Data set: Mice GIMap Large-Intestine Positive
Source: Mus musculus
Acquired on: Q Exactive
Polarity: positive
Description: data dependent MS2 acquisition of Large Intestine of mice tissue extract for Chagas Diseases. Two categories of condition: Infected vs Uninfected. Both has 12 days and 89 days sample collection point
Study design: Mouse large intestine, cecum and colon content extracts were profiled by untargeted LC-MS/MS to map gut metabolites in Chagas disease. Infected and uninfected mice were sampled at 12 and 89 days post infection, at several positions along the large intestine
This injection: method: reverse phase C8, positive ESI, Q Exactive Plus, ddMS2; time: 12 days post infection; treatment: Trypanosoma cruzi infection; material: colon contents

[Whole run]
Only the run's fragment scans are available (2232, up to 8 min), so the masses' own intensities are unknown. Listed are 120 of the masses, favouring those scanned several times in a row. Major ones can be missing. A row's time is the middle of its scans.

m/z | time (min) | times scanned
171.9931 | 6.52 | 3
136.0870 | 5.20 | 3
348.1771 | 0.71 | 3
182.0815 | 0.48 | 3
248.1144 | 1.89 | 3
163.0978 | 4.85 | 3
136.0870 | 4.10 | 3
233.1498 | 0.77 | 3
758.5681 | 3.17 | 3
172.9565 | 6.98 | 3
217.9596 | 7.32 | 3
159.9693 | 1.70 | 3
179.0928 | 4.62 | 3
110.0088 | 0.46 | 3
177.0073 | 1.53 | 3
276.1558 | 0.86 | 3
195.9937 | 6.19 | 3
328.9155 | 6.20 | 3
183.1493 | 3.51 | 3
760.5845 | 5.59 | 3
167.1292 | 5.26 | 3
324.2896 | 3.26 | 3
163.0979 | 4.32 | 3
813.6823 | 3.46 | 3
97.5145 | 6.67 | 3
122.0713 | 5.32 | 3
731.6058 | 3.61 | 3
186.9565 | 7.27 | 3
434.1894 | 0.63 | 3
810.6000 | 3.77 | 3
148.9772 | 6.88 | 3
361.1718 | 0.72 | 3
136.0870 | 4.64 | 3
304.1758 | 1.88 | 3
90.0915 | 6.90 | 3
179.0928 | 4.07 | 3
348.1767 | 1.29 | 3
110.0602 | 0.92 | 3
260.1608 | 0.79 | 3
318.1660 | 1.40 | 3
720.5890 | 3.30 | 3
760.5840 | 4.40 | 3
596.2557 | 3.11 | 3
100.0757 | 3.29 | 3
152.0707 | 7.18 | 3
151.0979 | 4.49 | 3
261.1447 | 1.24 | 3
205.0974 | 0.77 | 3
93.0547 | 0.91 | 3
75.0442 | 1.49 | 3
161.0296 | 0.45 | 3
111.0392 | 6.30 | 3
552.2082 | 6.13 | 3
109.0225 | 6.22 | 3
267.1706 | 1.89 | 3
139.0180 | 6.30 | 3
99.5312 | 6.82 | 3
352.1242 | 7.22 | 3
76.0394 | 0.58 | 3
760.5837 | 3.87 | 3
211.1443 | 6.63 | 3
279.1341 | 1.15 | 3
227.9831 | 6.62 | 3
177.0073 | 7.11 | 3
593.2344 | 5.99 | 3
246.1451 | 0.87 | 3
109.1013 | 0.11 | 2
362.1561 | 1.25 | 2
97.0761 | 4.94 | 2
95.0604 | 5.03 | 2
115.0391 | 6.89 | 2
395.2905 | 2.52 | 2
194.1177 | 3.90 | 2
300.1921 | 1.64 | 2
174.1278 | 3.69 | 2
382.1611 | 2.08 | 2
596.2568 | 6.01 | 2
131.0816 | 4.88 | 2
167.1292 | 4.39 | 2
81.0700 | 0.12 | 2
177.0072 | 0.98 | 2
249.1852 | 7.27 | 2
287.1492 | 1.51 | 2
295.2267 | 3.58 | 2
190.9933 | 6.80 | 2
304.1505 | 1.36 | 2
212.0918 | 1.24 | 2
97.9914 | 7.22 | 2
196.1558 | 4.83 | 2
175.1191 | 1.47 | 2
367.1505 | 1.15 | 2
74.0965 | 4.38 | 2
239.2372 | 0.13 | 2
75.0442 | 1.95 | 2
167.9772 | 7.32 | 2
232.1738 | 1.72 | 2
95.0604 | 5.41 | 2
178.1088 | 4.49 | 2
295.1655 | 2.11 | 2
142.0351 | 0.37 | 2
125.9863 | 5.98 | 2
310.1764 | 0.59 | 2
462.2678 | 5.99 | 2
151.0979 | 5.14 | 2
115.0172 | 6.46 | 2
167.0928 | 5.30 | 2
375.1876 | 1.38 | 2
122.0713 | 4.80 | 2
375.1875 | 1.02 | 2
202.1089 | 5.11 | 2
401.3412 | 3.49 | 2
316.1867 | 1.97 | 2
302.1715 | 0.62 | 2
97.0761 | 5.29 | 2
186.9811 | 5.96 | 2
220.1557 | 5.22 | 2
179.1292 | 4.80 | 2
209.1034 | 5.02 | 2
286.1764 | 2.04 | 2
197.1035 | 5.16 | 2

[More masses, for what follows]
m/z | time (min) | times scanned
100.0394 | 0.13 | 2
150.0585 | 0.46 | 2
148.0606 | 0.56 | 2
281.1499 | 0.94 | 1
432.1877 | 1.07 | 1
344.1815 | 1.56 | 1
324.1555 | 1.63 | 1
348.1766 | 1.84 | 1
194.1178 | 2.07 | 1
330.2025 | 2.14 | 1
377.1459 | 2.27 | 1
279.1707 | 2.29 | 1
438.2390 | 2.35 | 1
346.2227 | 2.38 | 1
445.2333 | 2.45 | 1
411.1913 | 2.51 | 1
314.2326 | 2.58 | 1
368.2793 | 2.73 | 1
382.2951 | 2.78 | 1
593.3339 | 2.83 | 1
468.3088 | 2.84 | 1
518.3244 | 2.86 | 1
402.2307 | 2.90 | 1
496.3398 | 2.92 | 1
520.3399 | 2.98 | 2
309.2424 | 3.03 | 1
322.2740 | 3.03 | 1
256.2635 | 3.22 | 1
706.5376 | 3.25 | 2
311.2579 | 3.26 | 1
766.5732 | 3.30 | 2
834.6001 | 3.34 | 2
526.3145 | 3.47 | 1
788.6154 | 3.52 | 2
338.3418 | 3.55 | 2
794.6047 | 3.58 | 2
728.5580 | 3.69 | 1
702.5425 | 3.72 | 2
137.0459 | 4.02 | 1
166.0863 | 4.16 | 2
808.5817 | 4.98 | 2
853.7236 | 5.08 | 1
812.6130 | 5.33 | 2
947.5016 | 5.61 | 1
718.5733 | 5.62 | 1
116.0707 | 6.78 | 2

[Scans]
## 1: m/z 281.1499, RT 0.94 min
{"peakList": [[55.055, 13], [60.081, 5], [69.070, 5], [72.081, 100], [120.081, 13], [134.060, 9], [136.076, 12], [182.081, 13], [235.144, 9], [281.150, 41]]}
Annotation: Tentative: Val-Tyr (C14H20N2O4, [M+H]+), CC(C)C(N)C(=O)NC(Cc1ccc(O)cc1)C(=O)O, or a close isomer.
Peaks: 55.055 C4H7+ | 72.081 C4H10N+ | 136.076 C8H10NO+ | 182.081 C9H12NO3+ | 235.144 C13H19N2O2+ | 281.150 precursor

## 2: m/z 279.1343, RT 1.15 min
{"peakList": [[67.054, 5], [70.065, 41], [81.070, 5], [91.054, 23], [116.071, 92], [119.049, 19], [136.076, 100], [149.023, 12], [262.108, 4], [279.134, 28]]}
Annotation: [M+H]+ of tyrosyl-proline (C14H18N2O4); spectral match. NC(Cc1ccc(O)cc1)C(=O)N1CCCC1C(=O)O. Compound class: Organic acids and derivatives > Carboxylic acids and derivatives.
Peaks: 70.065 C4H8N+ pyrrolinium (proline/pyrrolidine immonium) | 91.054 C7H7+ benzyl/tropylium | 116.071 C5H10NO2+ from *N1CCCC1C(=O)O | 119.049 C8H7O+ | 136.076 C8H10NO+ tyrosine immonium | 262.108 C14H16NO4+ | 279.134 precursor

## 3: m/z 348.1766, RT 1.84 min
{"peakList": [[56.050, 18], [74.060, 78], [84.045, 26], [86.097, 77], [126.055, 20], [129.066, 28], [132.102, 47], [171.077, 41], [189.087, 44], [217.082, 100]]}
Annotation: Tentatively Thr-Asp-Ile, CCC(C)C(NC(=O)C(CC(=O)O)NC(=O)C(N)C(C)O)C(=O)O or a related isomer (C14H25N3O7, [M+H]+). Likely class: Polypeptides.
Ranked candidates for C14H25N3O7 [M+H]+: Thr-Asp-Ile, CCC(C)C(NC(=O)C(CC(=O)O)NC(=O)C(N)C(C)O)C(=O)O, p=0.29 | Thr-Asp-Leu, CC(C)CC(NC(=O)C(CC(=O)O)NC(=O)C(N)C(C)O)C(=O)O, p=0.10 | something else, p=0.61
Peaks: 56.050 C3H6N+ | 74.060 C3H8NO+ | 84.045 C4H6NO+ | 86.097 C5H12N+ | 126.055 C6H8NO2+ | 129.066 C5H9N2O2+ | 132.102 C6H14NO2+ | 171.077 C7H11N2O3+ | 189.087 C7H13N2O4+ | 217.082 C8H13N2O5+

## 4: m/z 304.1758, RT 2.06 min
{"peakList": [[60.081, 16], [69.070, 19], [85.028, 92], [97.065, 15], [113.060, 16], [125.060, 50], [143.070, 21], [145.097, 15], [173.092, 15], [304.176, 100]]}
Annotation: Fragments are those of a acylcarnitine. Mass fits CAR 7:1;O2, C14H25NO6, as [M+H]+.
Peaks: 60.081 C3H10N+ | 69.070 C5H9+ | 85.028 C4H5O2+ | 97.065 C6H9O+ | 113.060 C6H9O2+ | 125.060 C7H9O2+ | 143.070 C7H11O3+ | 304.176 precursor

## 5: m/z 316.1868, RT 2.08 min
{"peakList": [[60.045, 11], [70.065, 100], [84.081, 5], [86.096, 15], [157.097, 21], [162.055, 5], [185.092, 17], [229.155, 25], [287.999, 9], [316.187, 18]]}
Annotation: Tentatively Ser-Pro-Ile, CCC(C)C(NC(=O)C1CCCN1C(=O)C(N)CO)C(=O)O or a related isomer (C14H25N3O5, [M+H]+).
Peaks: 60.045 C2H6NO+ | 70.065 C4H8N+ | 84.081 C5H10N+ | 86.096 C5H12N+ | 157.097 C7H13N2O2+ | 162.055 C9H8NO2+ | 185.092 C8H13N2O3+ | 229.155 C11H21N2O3+ | 316.187 precursor

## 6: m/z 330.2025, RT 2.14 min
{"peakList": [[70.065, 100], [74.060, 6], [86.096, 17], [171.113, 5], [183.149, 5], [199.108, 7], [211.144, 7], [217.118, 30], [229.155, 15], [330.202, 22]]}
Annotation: Tentatively Ile-Pro-Thr, CCC(C)C(N)C(=O)N1CCCC1C(=O)NC(C(=O)O)C(C)O or a related isomer (C15H27N3O5, [M+H]+). Likely class: Carboxylic acids and derivatives.
Peaks: 70.065 C4H8N+ | 74.060 C3H8NO+ | 86.096 C5H12N+ | 171.113 C8H15N2O2+ | 183.149 C10H19N2O+ | 199.108 C9H15N2O3+ | 211.144 C11H19N2O2+ | 217.118 C9H17N2O4+ | 229.155 C11H21N2O3+ | 330.202 precursor

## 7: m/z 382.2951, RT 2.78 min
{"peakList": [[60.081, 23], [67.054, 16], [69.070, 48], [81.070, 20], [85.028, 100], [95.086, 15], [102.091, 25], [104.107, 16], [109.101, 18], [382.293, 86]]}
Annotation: Level 3: CAR 15:2 | C22H39NO4 | [M+H]+.
Peaks: 60.081 C3H10N+ | 67.054 C5H7+ | 69.070 C5H9+ | 81.070 C6H9+ | 85.028 C4H5O2+ | 95.086 C7H11+ | 102.091 C5H12NO+ | 104.107 C5H14NO+ | 109.101 C8H13+ | 382.293 precursor

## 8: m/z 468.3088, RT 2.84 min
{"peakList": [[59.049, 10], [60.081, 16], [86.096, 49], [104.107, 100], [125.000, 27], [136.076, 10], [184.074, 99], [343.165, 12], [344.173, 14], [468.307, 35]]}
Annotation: Fragments are those of a lysophosphatidylcholine. Mass fits LPC 14:0, C22H46NO7P, as [M+H]+.
Peaks: 59.049 C3H7O+ | 60.081 C3H10N+ | 86.096 C5H12N+ | 104.107 C5H14NO+ | 125.000 C2H6O4P+ | 136.076 C8H10NO+ | 184.074 C5H15NO4P+ | 468.307 precursor

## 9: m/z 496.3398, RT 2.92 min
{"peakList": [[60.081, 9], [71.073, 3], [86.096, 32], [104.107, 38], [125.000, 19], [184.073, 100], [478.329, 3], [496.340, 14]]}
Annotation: LPC 16:0, C24H50NO7P, [M+H]+; lysophosphatidylcholine by its class-specific fragments.
Peaks: 60.081 C3H10N+ | 86.096 C5H12N+ | 104.107 C5H14NO+ | 125.000 C2H6O4P+ | 184.073 C5H15NO4P+ | 496.340 precursor

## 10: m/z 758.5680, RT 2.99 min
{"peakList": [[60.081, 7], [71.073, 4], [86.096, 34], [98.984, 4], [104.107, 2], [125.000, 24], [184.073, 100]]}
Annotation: [M+H]+ of PC 34:2, C42H80NO8P (rule-based lipid annotation).
Peaks: 60.081 C3H10N+ | 86.096 C5H12N+ | 98.984 H4O4P+ | 125.000 C2H6O4P+ | 184.073 C5H15NO4P+

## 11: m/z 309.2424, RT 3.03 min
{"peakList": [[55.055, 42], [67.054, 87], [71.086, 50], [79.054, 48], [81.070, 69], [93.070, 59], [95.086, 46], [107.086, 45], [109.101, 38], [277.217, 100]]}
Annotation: Tentatively the lipid FA 18:3;O methyl ester (C19H32O3, [M+H]+).
Peaks: 55.055 C4H7+ | 67.054 C5H7+ | 71.086 C5H11+ | 79.054 C6H7+ | 81.070 C6H9+ | 93.070 C7H9+ | 95.086 C7H11+ | 107.086 C8H11+ | 109.101 C8H13+ | 277.217 C18H29O2+

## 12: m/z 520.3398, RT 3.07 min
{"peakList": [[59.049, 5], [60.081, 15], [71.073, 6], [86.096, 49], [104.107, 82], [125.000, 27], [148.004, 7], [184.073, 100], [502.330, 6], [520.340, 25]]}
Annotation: Lipid: LPC 18:2 (C26H50NO7P, [M+H]+).
Peaks: 59.049 C3H7O+ | 60.081 C3H10N+ | 86.096 C5H12N+ | 104.107 C5H14NO+ | 125.000 C2H6O4P+ | 184.073 C5H15NO4P+ | 502.330 C26H49NO6P+ | 520.340 precursor

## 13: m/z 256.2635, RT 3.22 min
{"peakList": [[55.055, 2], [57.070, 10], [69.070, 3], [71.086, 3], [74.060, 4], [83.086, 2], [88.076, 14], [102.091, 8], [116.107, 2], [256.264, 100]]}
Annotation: Palmitamide, C16H33NO, [M+H]+, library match (level 2). SMILES CCCCCCCCCCCCCCCC(N)=O Lipid shorthand: FA 16:0 amide. Chain, branch and double-bond positions are not determined.
Peaks: 55.055 C4H7+ | 57.070 C4H9+ | 69.070 C5H9+ | 71.086 C5H11+ | 74.060 C3H8NO+ | 83.086 C6H11+ | 88.076 C4H10NO+ | 102.091 C5H12NO+ | 116.107 C6H14NO+ | 256.264 precursor

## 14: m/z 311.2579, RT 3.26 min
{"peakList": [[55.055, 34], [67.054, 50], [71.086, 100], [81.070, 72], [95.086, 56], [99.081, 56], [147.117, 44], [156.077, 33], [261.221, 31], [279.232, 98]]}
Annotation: Tentatively the lipid FA 18:2;O methyl ester (C19H34O3, [M+H]+).
Peaks: 55.055 C4H7+ | 67.054 C5H7+ | 71.086 C5H11+ | 81.070 C6H9+ | 95.086 C7H11+ | 99.081 C6H11O+ | 147.117 C11H15+ | 261.221 C18H29O+ | 279.232 C18H31O2+

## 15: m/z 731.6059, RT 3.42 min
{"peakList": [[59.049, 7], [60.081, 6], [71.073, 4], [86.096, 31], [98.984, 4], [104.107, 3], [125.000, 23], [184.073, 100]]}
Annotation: sphingomyelin; SM 36:1;O2; C41H83N2O6P; [M+H]+. Sum composition; the individual chains are not resolved.
Peaks: 59.049 C3H7O+ | 60.081 C3H10N+ | 86.096 C5H12N+ | 125.000 C2H6O4P+ | 184.073 C5H15NO4P+

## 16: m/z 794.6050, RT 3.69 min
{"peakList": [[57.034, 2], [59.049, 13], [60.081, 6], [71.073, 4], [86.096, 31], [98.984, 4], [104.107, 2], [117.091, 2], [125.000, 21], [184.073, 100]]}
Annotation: ether phosphatidylcholine; PC O-38:5; C46H84NO7P; [M+H]+.
Peaks: 59.049 C3H7O+ | 60.081 C3H10N+ | 86.096 C5H12N+ | 125.000 C2H6O4P+ | 184.073 C5H15NO4P+

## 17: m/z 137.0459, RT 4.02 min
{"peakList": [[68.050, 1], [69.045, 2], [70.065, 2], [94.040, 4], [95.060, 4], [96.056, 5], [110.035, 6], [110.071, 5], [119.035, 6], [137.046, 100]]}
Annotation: [M+H]+ of C5H4N4O; best candidate, uncertain: Hypoxanthine, Oc1ncnc2nc[nH]c12.

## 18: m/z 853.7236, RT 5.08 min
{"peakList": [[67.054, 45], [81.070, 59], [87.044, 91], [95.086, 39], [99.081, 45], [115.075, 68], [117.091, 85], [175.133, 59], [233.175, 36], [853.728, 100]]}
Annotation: Tentatively the lipid HexCer 44:3;O2 (C50H93NO8, [M+NH4]+).
Peaks: 67.054 C5H7+ | 81.070 C6H9+ | 87.044 C4H7O2+ | 95.086 C7H11+ | 99.081 C6H11O+ | 115.075 C6H11O2+ | 117.091 C6H13O2+ | 175.133 C9H19O3+ | 233.175 C12H25O4+ | 853.728 precursor

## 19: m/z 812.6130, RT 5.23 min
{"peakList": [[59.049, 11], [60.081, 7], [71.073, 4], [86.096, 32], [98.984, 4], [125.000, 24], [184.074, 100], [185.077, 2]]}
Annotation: Lipid: PC 38:3 (C46H86NO8P, [M+H]+). Sum composition; the individual chains are not resolved.
Peaks: 59.049 C3H7O+ | 60.081 C3H10N+ | 86.096 C5H12N+ | 125.000 C2H6O4P+ | 184.074 C5H15NO4P+

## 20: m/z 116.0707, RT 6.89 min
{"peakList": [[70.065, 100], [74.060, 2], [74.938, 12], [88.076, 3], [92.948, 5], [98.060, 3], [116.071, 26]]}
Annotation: [M+H]+ of C5H9NO2; best candidate, uncertain: Proline, O=C(O)C1CCCN1.
Ranked candidates for C5H9NO2 [M+H]+: Proline, O=C(O)C1CCCN1, p=0.65 | 2-(prop-1-enylamino)acetic acid, CC=CNCC(=O)O, p=0.03 | something else, p=0.32
Peaks: 70.065 C4H8N+ | 116.071 precursor

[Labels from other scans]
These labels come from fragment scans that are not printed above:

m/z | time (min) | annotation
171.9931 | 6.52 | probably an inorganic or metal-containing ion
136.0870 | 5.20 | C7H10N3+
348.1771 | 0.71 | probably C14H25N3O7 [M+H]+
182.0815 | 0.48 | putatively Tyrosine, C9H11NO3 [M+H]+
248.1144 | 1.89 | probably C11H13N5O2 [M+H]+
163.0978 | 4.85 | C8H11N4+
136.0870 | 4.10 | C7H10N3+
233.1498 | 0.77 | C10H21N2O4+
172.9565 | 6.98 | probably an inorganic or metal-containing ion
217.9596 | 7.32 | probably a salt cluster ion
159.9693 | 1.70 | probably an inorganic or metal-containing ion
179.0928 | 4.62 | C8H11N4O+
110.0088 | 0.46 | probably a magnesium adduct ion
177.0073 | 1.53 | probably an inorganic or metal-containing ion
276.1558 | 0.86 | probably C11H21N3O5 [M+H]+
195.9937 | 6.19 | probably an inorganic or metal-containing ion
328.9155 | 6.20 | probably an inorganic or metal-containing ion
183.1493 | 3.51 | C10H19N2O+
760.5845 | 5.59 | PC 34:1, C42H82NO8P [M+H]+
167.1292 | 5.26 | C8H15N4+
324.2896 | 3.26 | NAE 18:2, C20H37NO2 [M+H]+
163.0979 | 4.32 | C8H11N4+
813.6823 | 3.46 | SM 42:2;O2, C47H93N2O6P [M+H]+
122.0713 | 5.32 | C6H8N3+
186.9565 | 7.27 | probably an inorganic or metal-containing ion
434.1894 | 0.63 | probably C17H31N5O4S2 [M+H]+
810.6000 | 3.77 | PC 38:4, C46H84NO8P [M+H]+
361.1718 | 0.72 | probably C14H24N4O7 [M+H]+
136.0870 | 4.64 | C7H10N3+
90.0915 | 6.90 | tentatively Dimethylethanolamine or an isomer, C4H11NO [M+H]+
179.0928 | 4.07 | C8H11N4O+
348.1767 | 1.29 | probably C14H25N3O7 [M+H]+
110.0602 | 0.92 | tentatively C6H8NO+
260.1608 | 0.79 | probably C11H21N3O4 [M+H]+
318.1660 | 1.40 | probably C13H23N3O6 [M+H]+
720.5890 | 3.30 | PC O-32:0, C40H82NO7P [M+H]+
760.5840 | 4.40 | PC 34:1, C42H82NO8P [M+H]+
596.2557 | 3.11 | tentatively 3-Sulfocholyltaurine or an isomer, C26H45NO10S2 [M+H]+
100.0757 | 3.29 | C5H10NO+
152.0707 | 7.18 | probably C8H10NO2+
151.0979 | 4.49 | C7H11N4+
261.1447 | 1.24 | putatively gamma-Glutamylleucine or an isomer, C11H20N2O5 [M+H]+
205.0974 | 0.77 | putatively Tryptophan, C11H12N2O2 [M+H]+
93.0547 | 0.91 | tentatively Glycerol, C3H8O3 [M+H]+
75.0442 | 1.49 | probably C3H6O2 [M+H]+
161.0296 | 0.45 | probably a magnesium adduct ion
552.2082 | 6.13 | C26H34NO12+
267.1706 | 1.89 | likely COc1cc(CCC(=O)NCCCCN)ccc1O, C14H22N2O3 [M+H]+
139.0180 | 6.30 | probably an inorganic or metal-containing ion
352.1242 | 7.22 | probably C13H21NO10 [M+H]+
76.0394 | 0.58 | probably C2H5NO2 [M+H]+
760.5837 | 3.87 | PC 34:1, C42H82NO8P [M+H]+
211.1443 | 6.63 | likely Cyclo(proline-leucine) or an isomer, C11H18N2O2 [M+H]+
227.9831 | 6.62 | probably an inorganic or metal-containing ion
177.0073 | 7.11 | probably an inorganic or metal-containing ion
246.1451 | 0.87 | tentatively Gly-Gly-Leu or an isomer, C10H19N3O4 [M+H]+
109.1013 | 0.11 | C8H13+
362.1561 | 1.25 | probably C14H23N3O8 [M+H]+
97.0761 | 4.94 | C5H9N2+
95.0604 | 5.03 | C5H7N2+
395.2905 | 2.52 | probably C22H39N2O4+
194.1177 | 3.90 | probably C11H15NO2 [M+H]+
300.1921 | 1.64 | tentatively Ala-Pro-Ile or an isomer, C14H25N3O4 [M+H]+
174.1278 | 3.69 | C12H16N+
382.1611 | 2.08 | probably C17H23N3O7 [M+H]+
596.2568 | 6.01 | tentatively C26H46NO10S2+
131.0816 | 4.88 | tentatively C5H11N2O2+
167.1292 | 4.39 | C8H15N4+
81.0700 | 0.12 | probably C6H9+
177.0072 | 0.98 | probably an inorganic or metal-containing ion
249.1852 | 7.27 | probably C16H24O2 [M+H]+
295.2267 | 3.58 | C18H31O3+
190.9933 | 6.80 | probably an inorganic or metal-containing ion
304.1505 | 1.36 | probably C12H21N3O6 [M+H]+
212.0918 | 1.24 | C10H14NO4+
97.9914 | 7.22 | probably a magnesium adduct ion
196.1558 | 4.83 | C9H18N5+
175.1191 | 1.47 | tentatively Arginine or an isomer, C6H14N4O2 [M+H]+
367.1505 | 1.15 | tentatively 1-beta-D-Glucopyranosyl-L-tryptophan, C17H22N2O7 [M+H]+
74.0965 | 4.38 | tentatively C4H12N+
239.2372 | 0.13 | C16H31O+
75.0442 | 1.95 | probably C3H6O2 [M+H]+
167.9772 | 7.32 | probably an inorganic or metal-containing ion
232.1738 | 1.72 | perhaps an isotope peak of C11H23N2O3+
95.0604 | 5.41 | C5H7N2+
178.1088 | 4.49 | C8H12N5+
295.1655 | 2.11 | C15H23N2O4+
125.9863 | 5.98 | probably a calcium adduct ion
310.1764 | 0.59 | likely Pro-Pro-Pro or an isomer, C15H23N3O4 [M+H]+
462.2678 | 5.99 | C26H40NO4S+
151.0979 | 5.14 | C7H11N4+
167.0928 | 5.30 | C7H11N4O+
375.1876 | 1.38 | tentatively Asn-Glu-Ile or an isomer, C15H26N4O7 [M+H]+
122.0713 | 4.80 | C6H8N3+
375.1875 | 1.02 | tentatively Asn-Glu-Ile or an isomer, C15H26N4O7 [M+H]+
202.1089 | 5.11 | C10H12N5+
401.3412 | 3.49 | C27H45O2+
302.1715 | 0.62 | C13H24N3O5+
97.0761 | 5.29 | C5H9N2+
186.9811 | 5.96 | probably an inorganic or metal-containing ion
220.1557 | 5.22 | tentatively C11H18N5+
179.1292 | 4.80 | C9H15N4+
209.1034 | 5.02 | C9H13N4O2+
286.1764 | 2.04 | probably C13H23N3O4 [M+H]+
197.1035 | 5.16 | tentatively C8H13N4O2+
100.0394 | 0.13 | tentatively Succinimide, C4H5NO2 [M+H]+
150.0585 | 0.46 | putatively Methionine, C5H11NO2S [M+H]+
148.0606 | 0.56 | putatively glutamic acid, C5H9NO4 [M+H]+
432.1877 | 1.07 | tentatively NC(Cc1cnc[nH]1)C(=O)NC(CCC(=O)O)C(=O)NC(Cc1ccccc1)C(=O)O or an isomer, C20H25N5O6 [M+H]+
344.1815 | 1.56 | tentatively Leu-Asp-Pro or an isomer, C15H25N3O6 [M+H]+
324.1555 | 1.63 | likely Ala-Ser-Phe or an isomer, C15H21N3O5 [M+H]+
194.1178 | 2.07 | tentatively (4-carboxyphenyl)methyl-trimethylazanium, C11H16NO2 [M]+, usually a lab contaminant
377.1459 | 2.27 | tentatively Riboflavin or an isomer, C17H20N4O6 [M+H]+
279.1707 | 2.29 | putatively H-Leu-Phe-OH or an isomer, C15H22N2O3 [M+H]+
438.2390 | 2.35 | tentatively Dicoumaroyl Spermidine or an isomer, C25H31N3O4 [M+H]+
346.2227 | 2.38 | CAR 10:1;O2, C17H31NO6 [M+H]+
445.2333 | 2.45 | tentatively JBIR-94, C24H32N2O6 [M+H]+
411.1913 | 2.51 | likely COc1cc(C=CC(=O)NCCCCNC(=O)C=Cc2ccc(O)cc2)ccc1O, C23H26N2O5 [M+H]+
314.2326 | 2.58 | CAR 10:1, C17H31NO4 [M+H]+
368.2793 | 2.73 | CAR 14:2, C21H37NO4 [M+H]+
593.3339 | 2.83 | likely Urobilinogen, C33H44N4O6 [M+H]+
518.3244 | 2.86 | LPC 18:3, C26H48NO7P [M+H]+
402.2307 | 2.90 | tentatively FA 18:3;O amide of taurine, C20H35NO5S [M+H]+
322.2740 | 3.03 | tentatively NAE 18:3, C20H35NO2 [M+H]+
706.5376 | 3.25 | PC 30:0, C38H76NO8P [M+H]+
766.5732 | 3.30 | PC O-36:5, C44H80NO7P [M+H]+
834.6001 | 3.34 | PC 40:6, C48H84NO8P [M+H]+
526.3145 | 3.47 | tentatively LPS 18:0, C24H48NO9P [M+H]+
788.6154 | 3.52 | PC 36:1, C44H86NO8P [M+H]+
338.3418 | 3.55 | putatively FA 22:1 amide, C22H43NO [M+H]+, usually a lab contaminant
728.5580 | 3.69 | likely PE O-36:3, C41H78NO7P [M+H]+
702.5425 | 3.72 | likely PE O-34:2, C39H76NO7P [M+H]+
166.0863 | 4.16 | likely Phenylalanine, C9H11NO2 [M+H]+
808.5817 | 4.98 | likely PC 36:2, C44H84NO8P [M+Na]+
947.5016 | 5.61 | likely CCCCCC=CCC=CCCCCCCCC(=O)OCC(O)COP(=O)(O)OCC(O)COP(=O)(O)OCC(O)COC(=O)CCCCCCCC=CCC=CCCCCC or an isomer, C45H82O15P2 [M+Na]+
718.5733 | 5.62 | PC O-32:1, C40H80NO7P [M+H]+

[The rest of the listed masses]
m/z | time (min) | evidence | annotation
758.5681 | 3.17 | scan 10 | PC 34:2, C42H80NO8P [M+H]+
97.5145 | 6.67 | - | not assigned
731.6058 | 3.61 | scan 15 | SM 36:1;O2, C41H83N2O6P [M+H]+
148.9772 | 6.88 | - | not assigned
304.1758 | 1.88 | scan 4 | CAR 7:1;O2, C14H25NO6 [M+H]+
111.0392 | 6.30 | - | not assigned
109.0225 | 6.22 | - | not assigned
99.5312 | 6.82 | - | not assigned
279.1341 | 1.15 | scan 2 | putatively tyrosyl-proline, C14H18N2O4 [M+H]+
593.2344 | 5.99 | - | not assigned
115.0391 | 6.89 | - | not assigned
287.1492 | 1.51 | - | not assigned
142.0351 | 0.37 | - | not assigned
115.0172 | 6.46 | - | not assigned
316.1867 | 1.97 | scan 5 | tentatively Ser-Pro-Ile or an isomer, C14H25N3O5 [M+H]+
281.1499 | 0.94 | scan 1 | tentatively Val-Tyr or an isomer, C14H20N2O4 [M+H]+
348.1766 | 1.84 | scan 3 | tentatively Thr-Asp-Ile or an isomer, C14H25N3O7 [M+H]+
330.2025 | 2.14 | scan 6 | tentatively Ile-Pro-Thr or an isomer, C15H27N3O5 [M+H]+
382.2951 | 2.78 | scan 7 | CAR 15:2, C22H39NO4 [M+H]+
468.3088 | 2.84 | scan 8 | LPC 14:0, C22H46NO7P [M+H]+
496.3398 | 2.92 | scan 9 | LPC 16:0, C24H50NO7P [M+H]+
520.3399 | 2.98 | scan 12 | LPC 18:2, C26H50NO7P [M+H]+
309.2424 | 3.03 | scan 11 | tentatively FA 18:3;O methyl ester, C19H32O3 [M+H]+
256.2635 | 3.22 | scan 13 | putatively Palmitamide or an isomer, C16H33NO [M+H]+, usually a lab contaminant
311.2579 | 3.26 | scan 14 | tentatively FA 18:2;O methyl ester, C19H34O3 [M+H]+
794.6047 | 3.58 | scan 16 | PC O-38:5, C46H84NO7P [M+H]+
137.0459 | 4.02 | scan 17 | tentatively Hypoxanthine, C5H4N4O [M+H]+
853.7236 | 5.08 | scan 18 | tentatively HexCer 44:3;O2, C50H93NO8 [M+NH4]+
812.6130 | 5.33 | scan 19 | PC 38:3, C46H86NO8P [M+H]+
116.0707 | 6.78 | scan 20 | tentatively Proline, C5H9NO2 [M+H]+

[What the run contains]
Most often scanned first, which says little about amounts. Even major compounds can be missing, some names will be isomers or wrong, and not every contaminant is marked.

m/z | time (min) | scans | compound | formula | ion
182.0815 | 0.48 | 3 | putatively Tyrosine | C9H11NO3 | [M+H]+
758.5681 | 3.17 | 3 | PC 34:2 | C42H80NO8P | [M+H]+
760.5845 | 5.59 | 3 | PC 34:1 | C42H82NO8P | [M+H]+
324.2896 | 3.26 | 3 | NAE 18:2 | C20H37NO2 | [M+H]+
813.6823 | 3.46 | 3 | SM 42:2;O2 | C47H93N2O6P | [M+H]+
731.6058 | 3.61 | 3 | SM 36:1;O2 | C41H83N2O6P | [M+H]+
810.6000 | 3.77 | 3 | PC 38:4 | C46H84NO8P | [M+H]+
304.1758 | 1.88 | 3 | CAR 7:1;O2 | C14H25NO6 | [M+H]+
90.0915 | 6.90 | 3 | tentatively Dimethylethanolamine or an isomer | C4H11NO | [M+H]+
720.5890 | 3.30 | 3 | PC O-32:0 | C40H82NO7P | [M+H]+
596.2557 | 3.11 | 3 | tentatively 3-Sulfocholyltaurine or an isomer | C26H45NO10S2 | [M+H]+
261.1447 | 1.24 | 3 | putatively gamma-Glutamylleucine or an isomer | C11H20N2O5 | [M+H]+
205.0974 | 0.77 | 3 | putatively Tryptophan | C11H12N2O2 | [M+H]+
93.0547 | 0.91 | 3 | tentatively Glycerol | C3H8O3 | [M+H]+
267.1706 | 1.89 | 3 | likely COc1cc(CCC(=O)NCCCCN)ccc1O | C14H22N2O3 | [M+H]+
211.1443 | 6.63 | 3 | likely Cyclo(proline-leucine) or an isomer | C11H18N2O2 | [M+H]+
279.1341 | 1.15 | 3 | putatively tyrosyl-proline | C14H18N2O4 | [M+H]+
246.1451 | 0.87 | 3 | tentatively Gly-Gly-Leu or an isomer | C10H19N3O4 | [M+H]+
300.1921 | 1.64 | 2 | tentatively Ala-Pro-Ile or an isomer | C14H25N3O4 | [M+H]+
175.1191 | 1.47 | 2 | tentatively Arginine or an isomer | C6H14N4O2 | [M+H]+
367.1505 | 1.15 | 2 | tentatively 1-beta-D-Glucopyranosyl-L-tryptophan | C17H22N2O7 | [M+H]+
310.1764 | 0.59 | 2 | likely Pro-Pro-Pro or an isomer | C15H23N3O4 | [M+H]+
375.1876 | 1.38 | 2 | tentatively Asn-Glu-Ile or an isomer | C15H26N4O7 | [M+H]+
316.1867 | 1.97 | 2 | tentatively Ser-Pro-Ile or an isomer | C14H25N3O5 | [M+H]+
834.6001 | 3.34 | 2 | PC 40:6 | C48H84NO8P | [M+H]+
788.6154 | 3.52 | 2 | PC 36:1 | C44H86NO8P | [M+H]+
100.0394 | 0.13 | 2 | tentatively Succinimide | C4H5NO2 | [M+H]+
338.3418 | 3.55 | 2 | putatively FA 22:1 amide, usually a lab contaminant | C22H43NO | [M+H]+
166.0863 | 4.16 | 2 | likely Phenylalanine | C9H11NO2 | [M+H]+
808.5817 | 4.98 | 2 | likely PC 36:2 | C44H84NO8P | [M+Na]+
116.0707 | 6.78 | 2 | tentatively Proline | C5H9NO2 | [M+H]+
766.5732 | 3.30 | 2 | PC O-36:5 | C44H80NO7P | [M+H]+
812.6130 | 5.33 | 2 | PC 38:3 | C46H86NO8P | [M+H]+
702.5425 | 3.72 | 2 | likely PE O-34:2 | C39H76NO7P | [M+H]+
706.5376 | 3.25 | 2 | PC 30:0 | C38H76NO8P | [M+H]+
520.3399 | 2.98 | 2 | LPC 18:2 | C26H50NO7P | [M+H]+
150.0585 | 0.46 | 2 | putatively Methionine | C5H11NO2S | [M+H]+
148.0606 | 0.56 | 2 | putatively glutamic acid | C5H9NO4 | [M+H]+
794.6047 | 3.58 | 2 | PC O-38:5 | C46H84NO7P | [M+H]+
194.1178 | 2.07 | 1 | tentatively (4-carboxyphenyl)methyl-trimethylazanium, usually a lab contaminant | C11H16NO2 | [M]+
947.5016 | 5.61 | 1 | likely CCCCCC=CCC=CCCCCCCCC(=O)OCC(O)COP(=O)(O)OCC(O)COP(=O)(O)OCC(O)COC(=O)CCCCCCCC=CCC=CCCCCC or an isomer | C45H82O15P2 | [M+Na]+
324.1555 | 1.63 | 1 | likely Ala-Ser-Phe or an isomer | C15H21N3O5 | [M+H]+
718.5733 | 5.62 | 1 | PC O-32:1 | C40H80NO7P | [M+H]+
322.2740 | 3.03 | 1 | tentatively NAE 18:3 | C20H35NO2 | [M+H]+
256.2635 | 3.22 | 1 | putatively Palmitamide or an isomer, usually a lab contaminant | C16H33NO | [M+H]+
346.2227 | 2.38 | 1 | CAR 10:1;O2 | C17H31NO6 | [M+H]+
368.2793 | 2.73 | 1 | CAR 14:2 | C21H37NO4 | [M+H]+
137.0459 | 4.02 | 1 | tentatively Hypoxanthine | C5H4N4O | [M+H]+
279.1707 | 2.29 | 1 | putatively H-Leu-Phe-OH or an isomer | C15H22N2O3 | [M+H]+
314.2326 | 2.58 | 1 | CAR 10:1 | C17H31NO4 | [M+H]+
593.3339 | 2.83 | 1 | likely Urobilinogen | C33H44N4O6 | [M+H]+
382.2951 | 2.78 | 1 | CAR 15:2 | C22H39NO4 | [M+H]+
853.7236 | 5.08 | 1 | tentatively HexCer 44:3;O2 | C50H93NO8 | [M+NH4]+
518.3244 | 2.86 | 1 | LPC 18:3 | C26H48NO7P | [M+H]+
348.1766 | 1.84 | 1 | tentatively Thr-Asp-Ile or an isomer | C14H25N3O7 | [M+H]+
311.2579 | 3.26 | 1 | tentatively FA 18:2;O methyl ester | C19H34O3 | [M+H]+
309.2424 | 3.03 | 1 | tentatively FA 18:3;O methyl ester | C19H32O3 | [M+H]+
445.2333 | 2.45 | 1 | tentatively JBIR-94 | C24H32N2O6 | [M+H]+
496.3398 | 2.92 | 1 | LPC 16:0 | C24H50NO7P | [M+H]+
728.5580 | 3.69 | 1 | likely PE O-36:3 | C41H78NO7P | [M+H]+
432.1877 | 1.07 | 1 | tentatively NC(Cc1cnc[nH]1)C(=O)NC(CCC(=O)O)C(=O)NC(Cc1ccccc1)C(=O)O or an isomer | C20H25N5O6 | [M+H]+
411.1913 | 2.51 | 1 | likely COc1cc(C=CC(=O)NCCCCNC(=O)C=Cc2ccc(O)cc2)ccc1O | C23H26N2O5 | [M+H]+
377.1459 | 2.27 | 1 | tentatively Riboflavin or an isomer | C17H20N4O6 | [M+H]+
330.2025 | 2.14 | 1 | tentatively Ile-Pro-Thr or an isomer | C15H27N3O5 | [M+H]+
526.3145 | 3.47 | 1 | tentatively LPS 18:0 | C24H48NO9P | [M+H]+
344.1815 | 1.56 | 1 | tentatively Leu-Asp-Pro or an isomer | C15H25N3O6 | [M+H]+
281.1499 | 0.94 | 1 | tentatively Val-Tyr or an isomer | C14H20N2O4 | [M+H]+
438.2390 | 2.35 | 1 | tentatively Dicoumaroyl Spermidine or an isomer | C25H31N3O4 | [M+H]+
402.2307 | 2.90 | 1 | tentatively FA 18:3;O amide of taurine | C20H35NO5S | [M+H]+
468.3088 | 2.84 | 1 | LPC 14:0 | C22H46NO7P | [M+H]+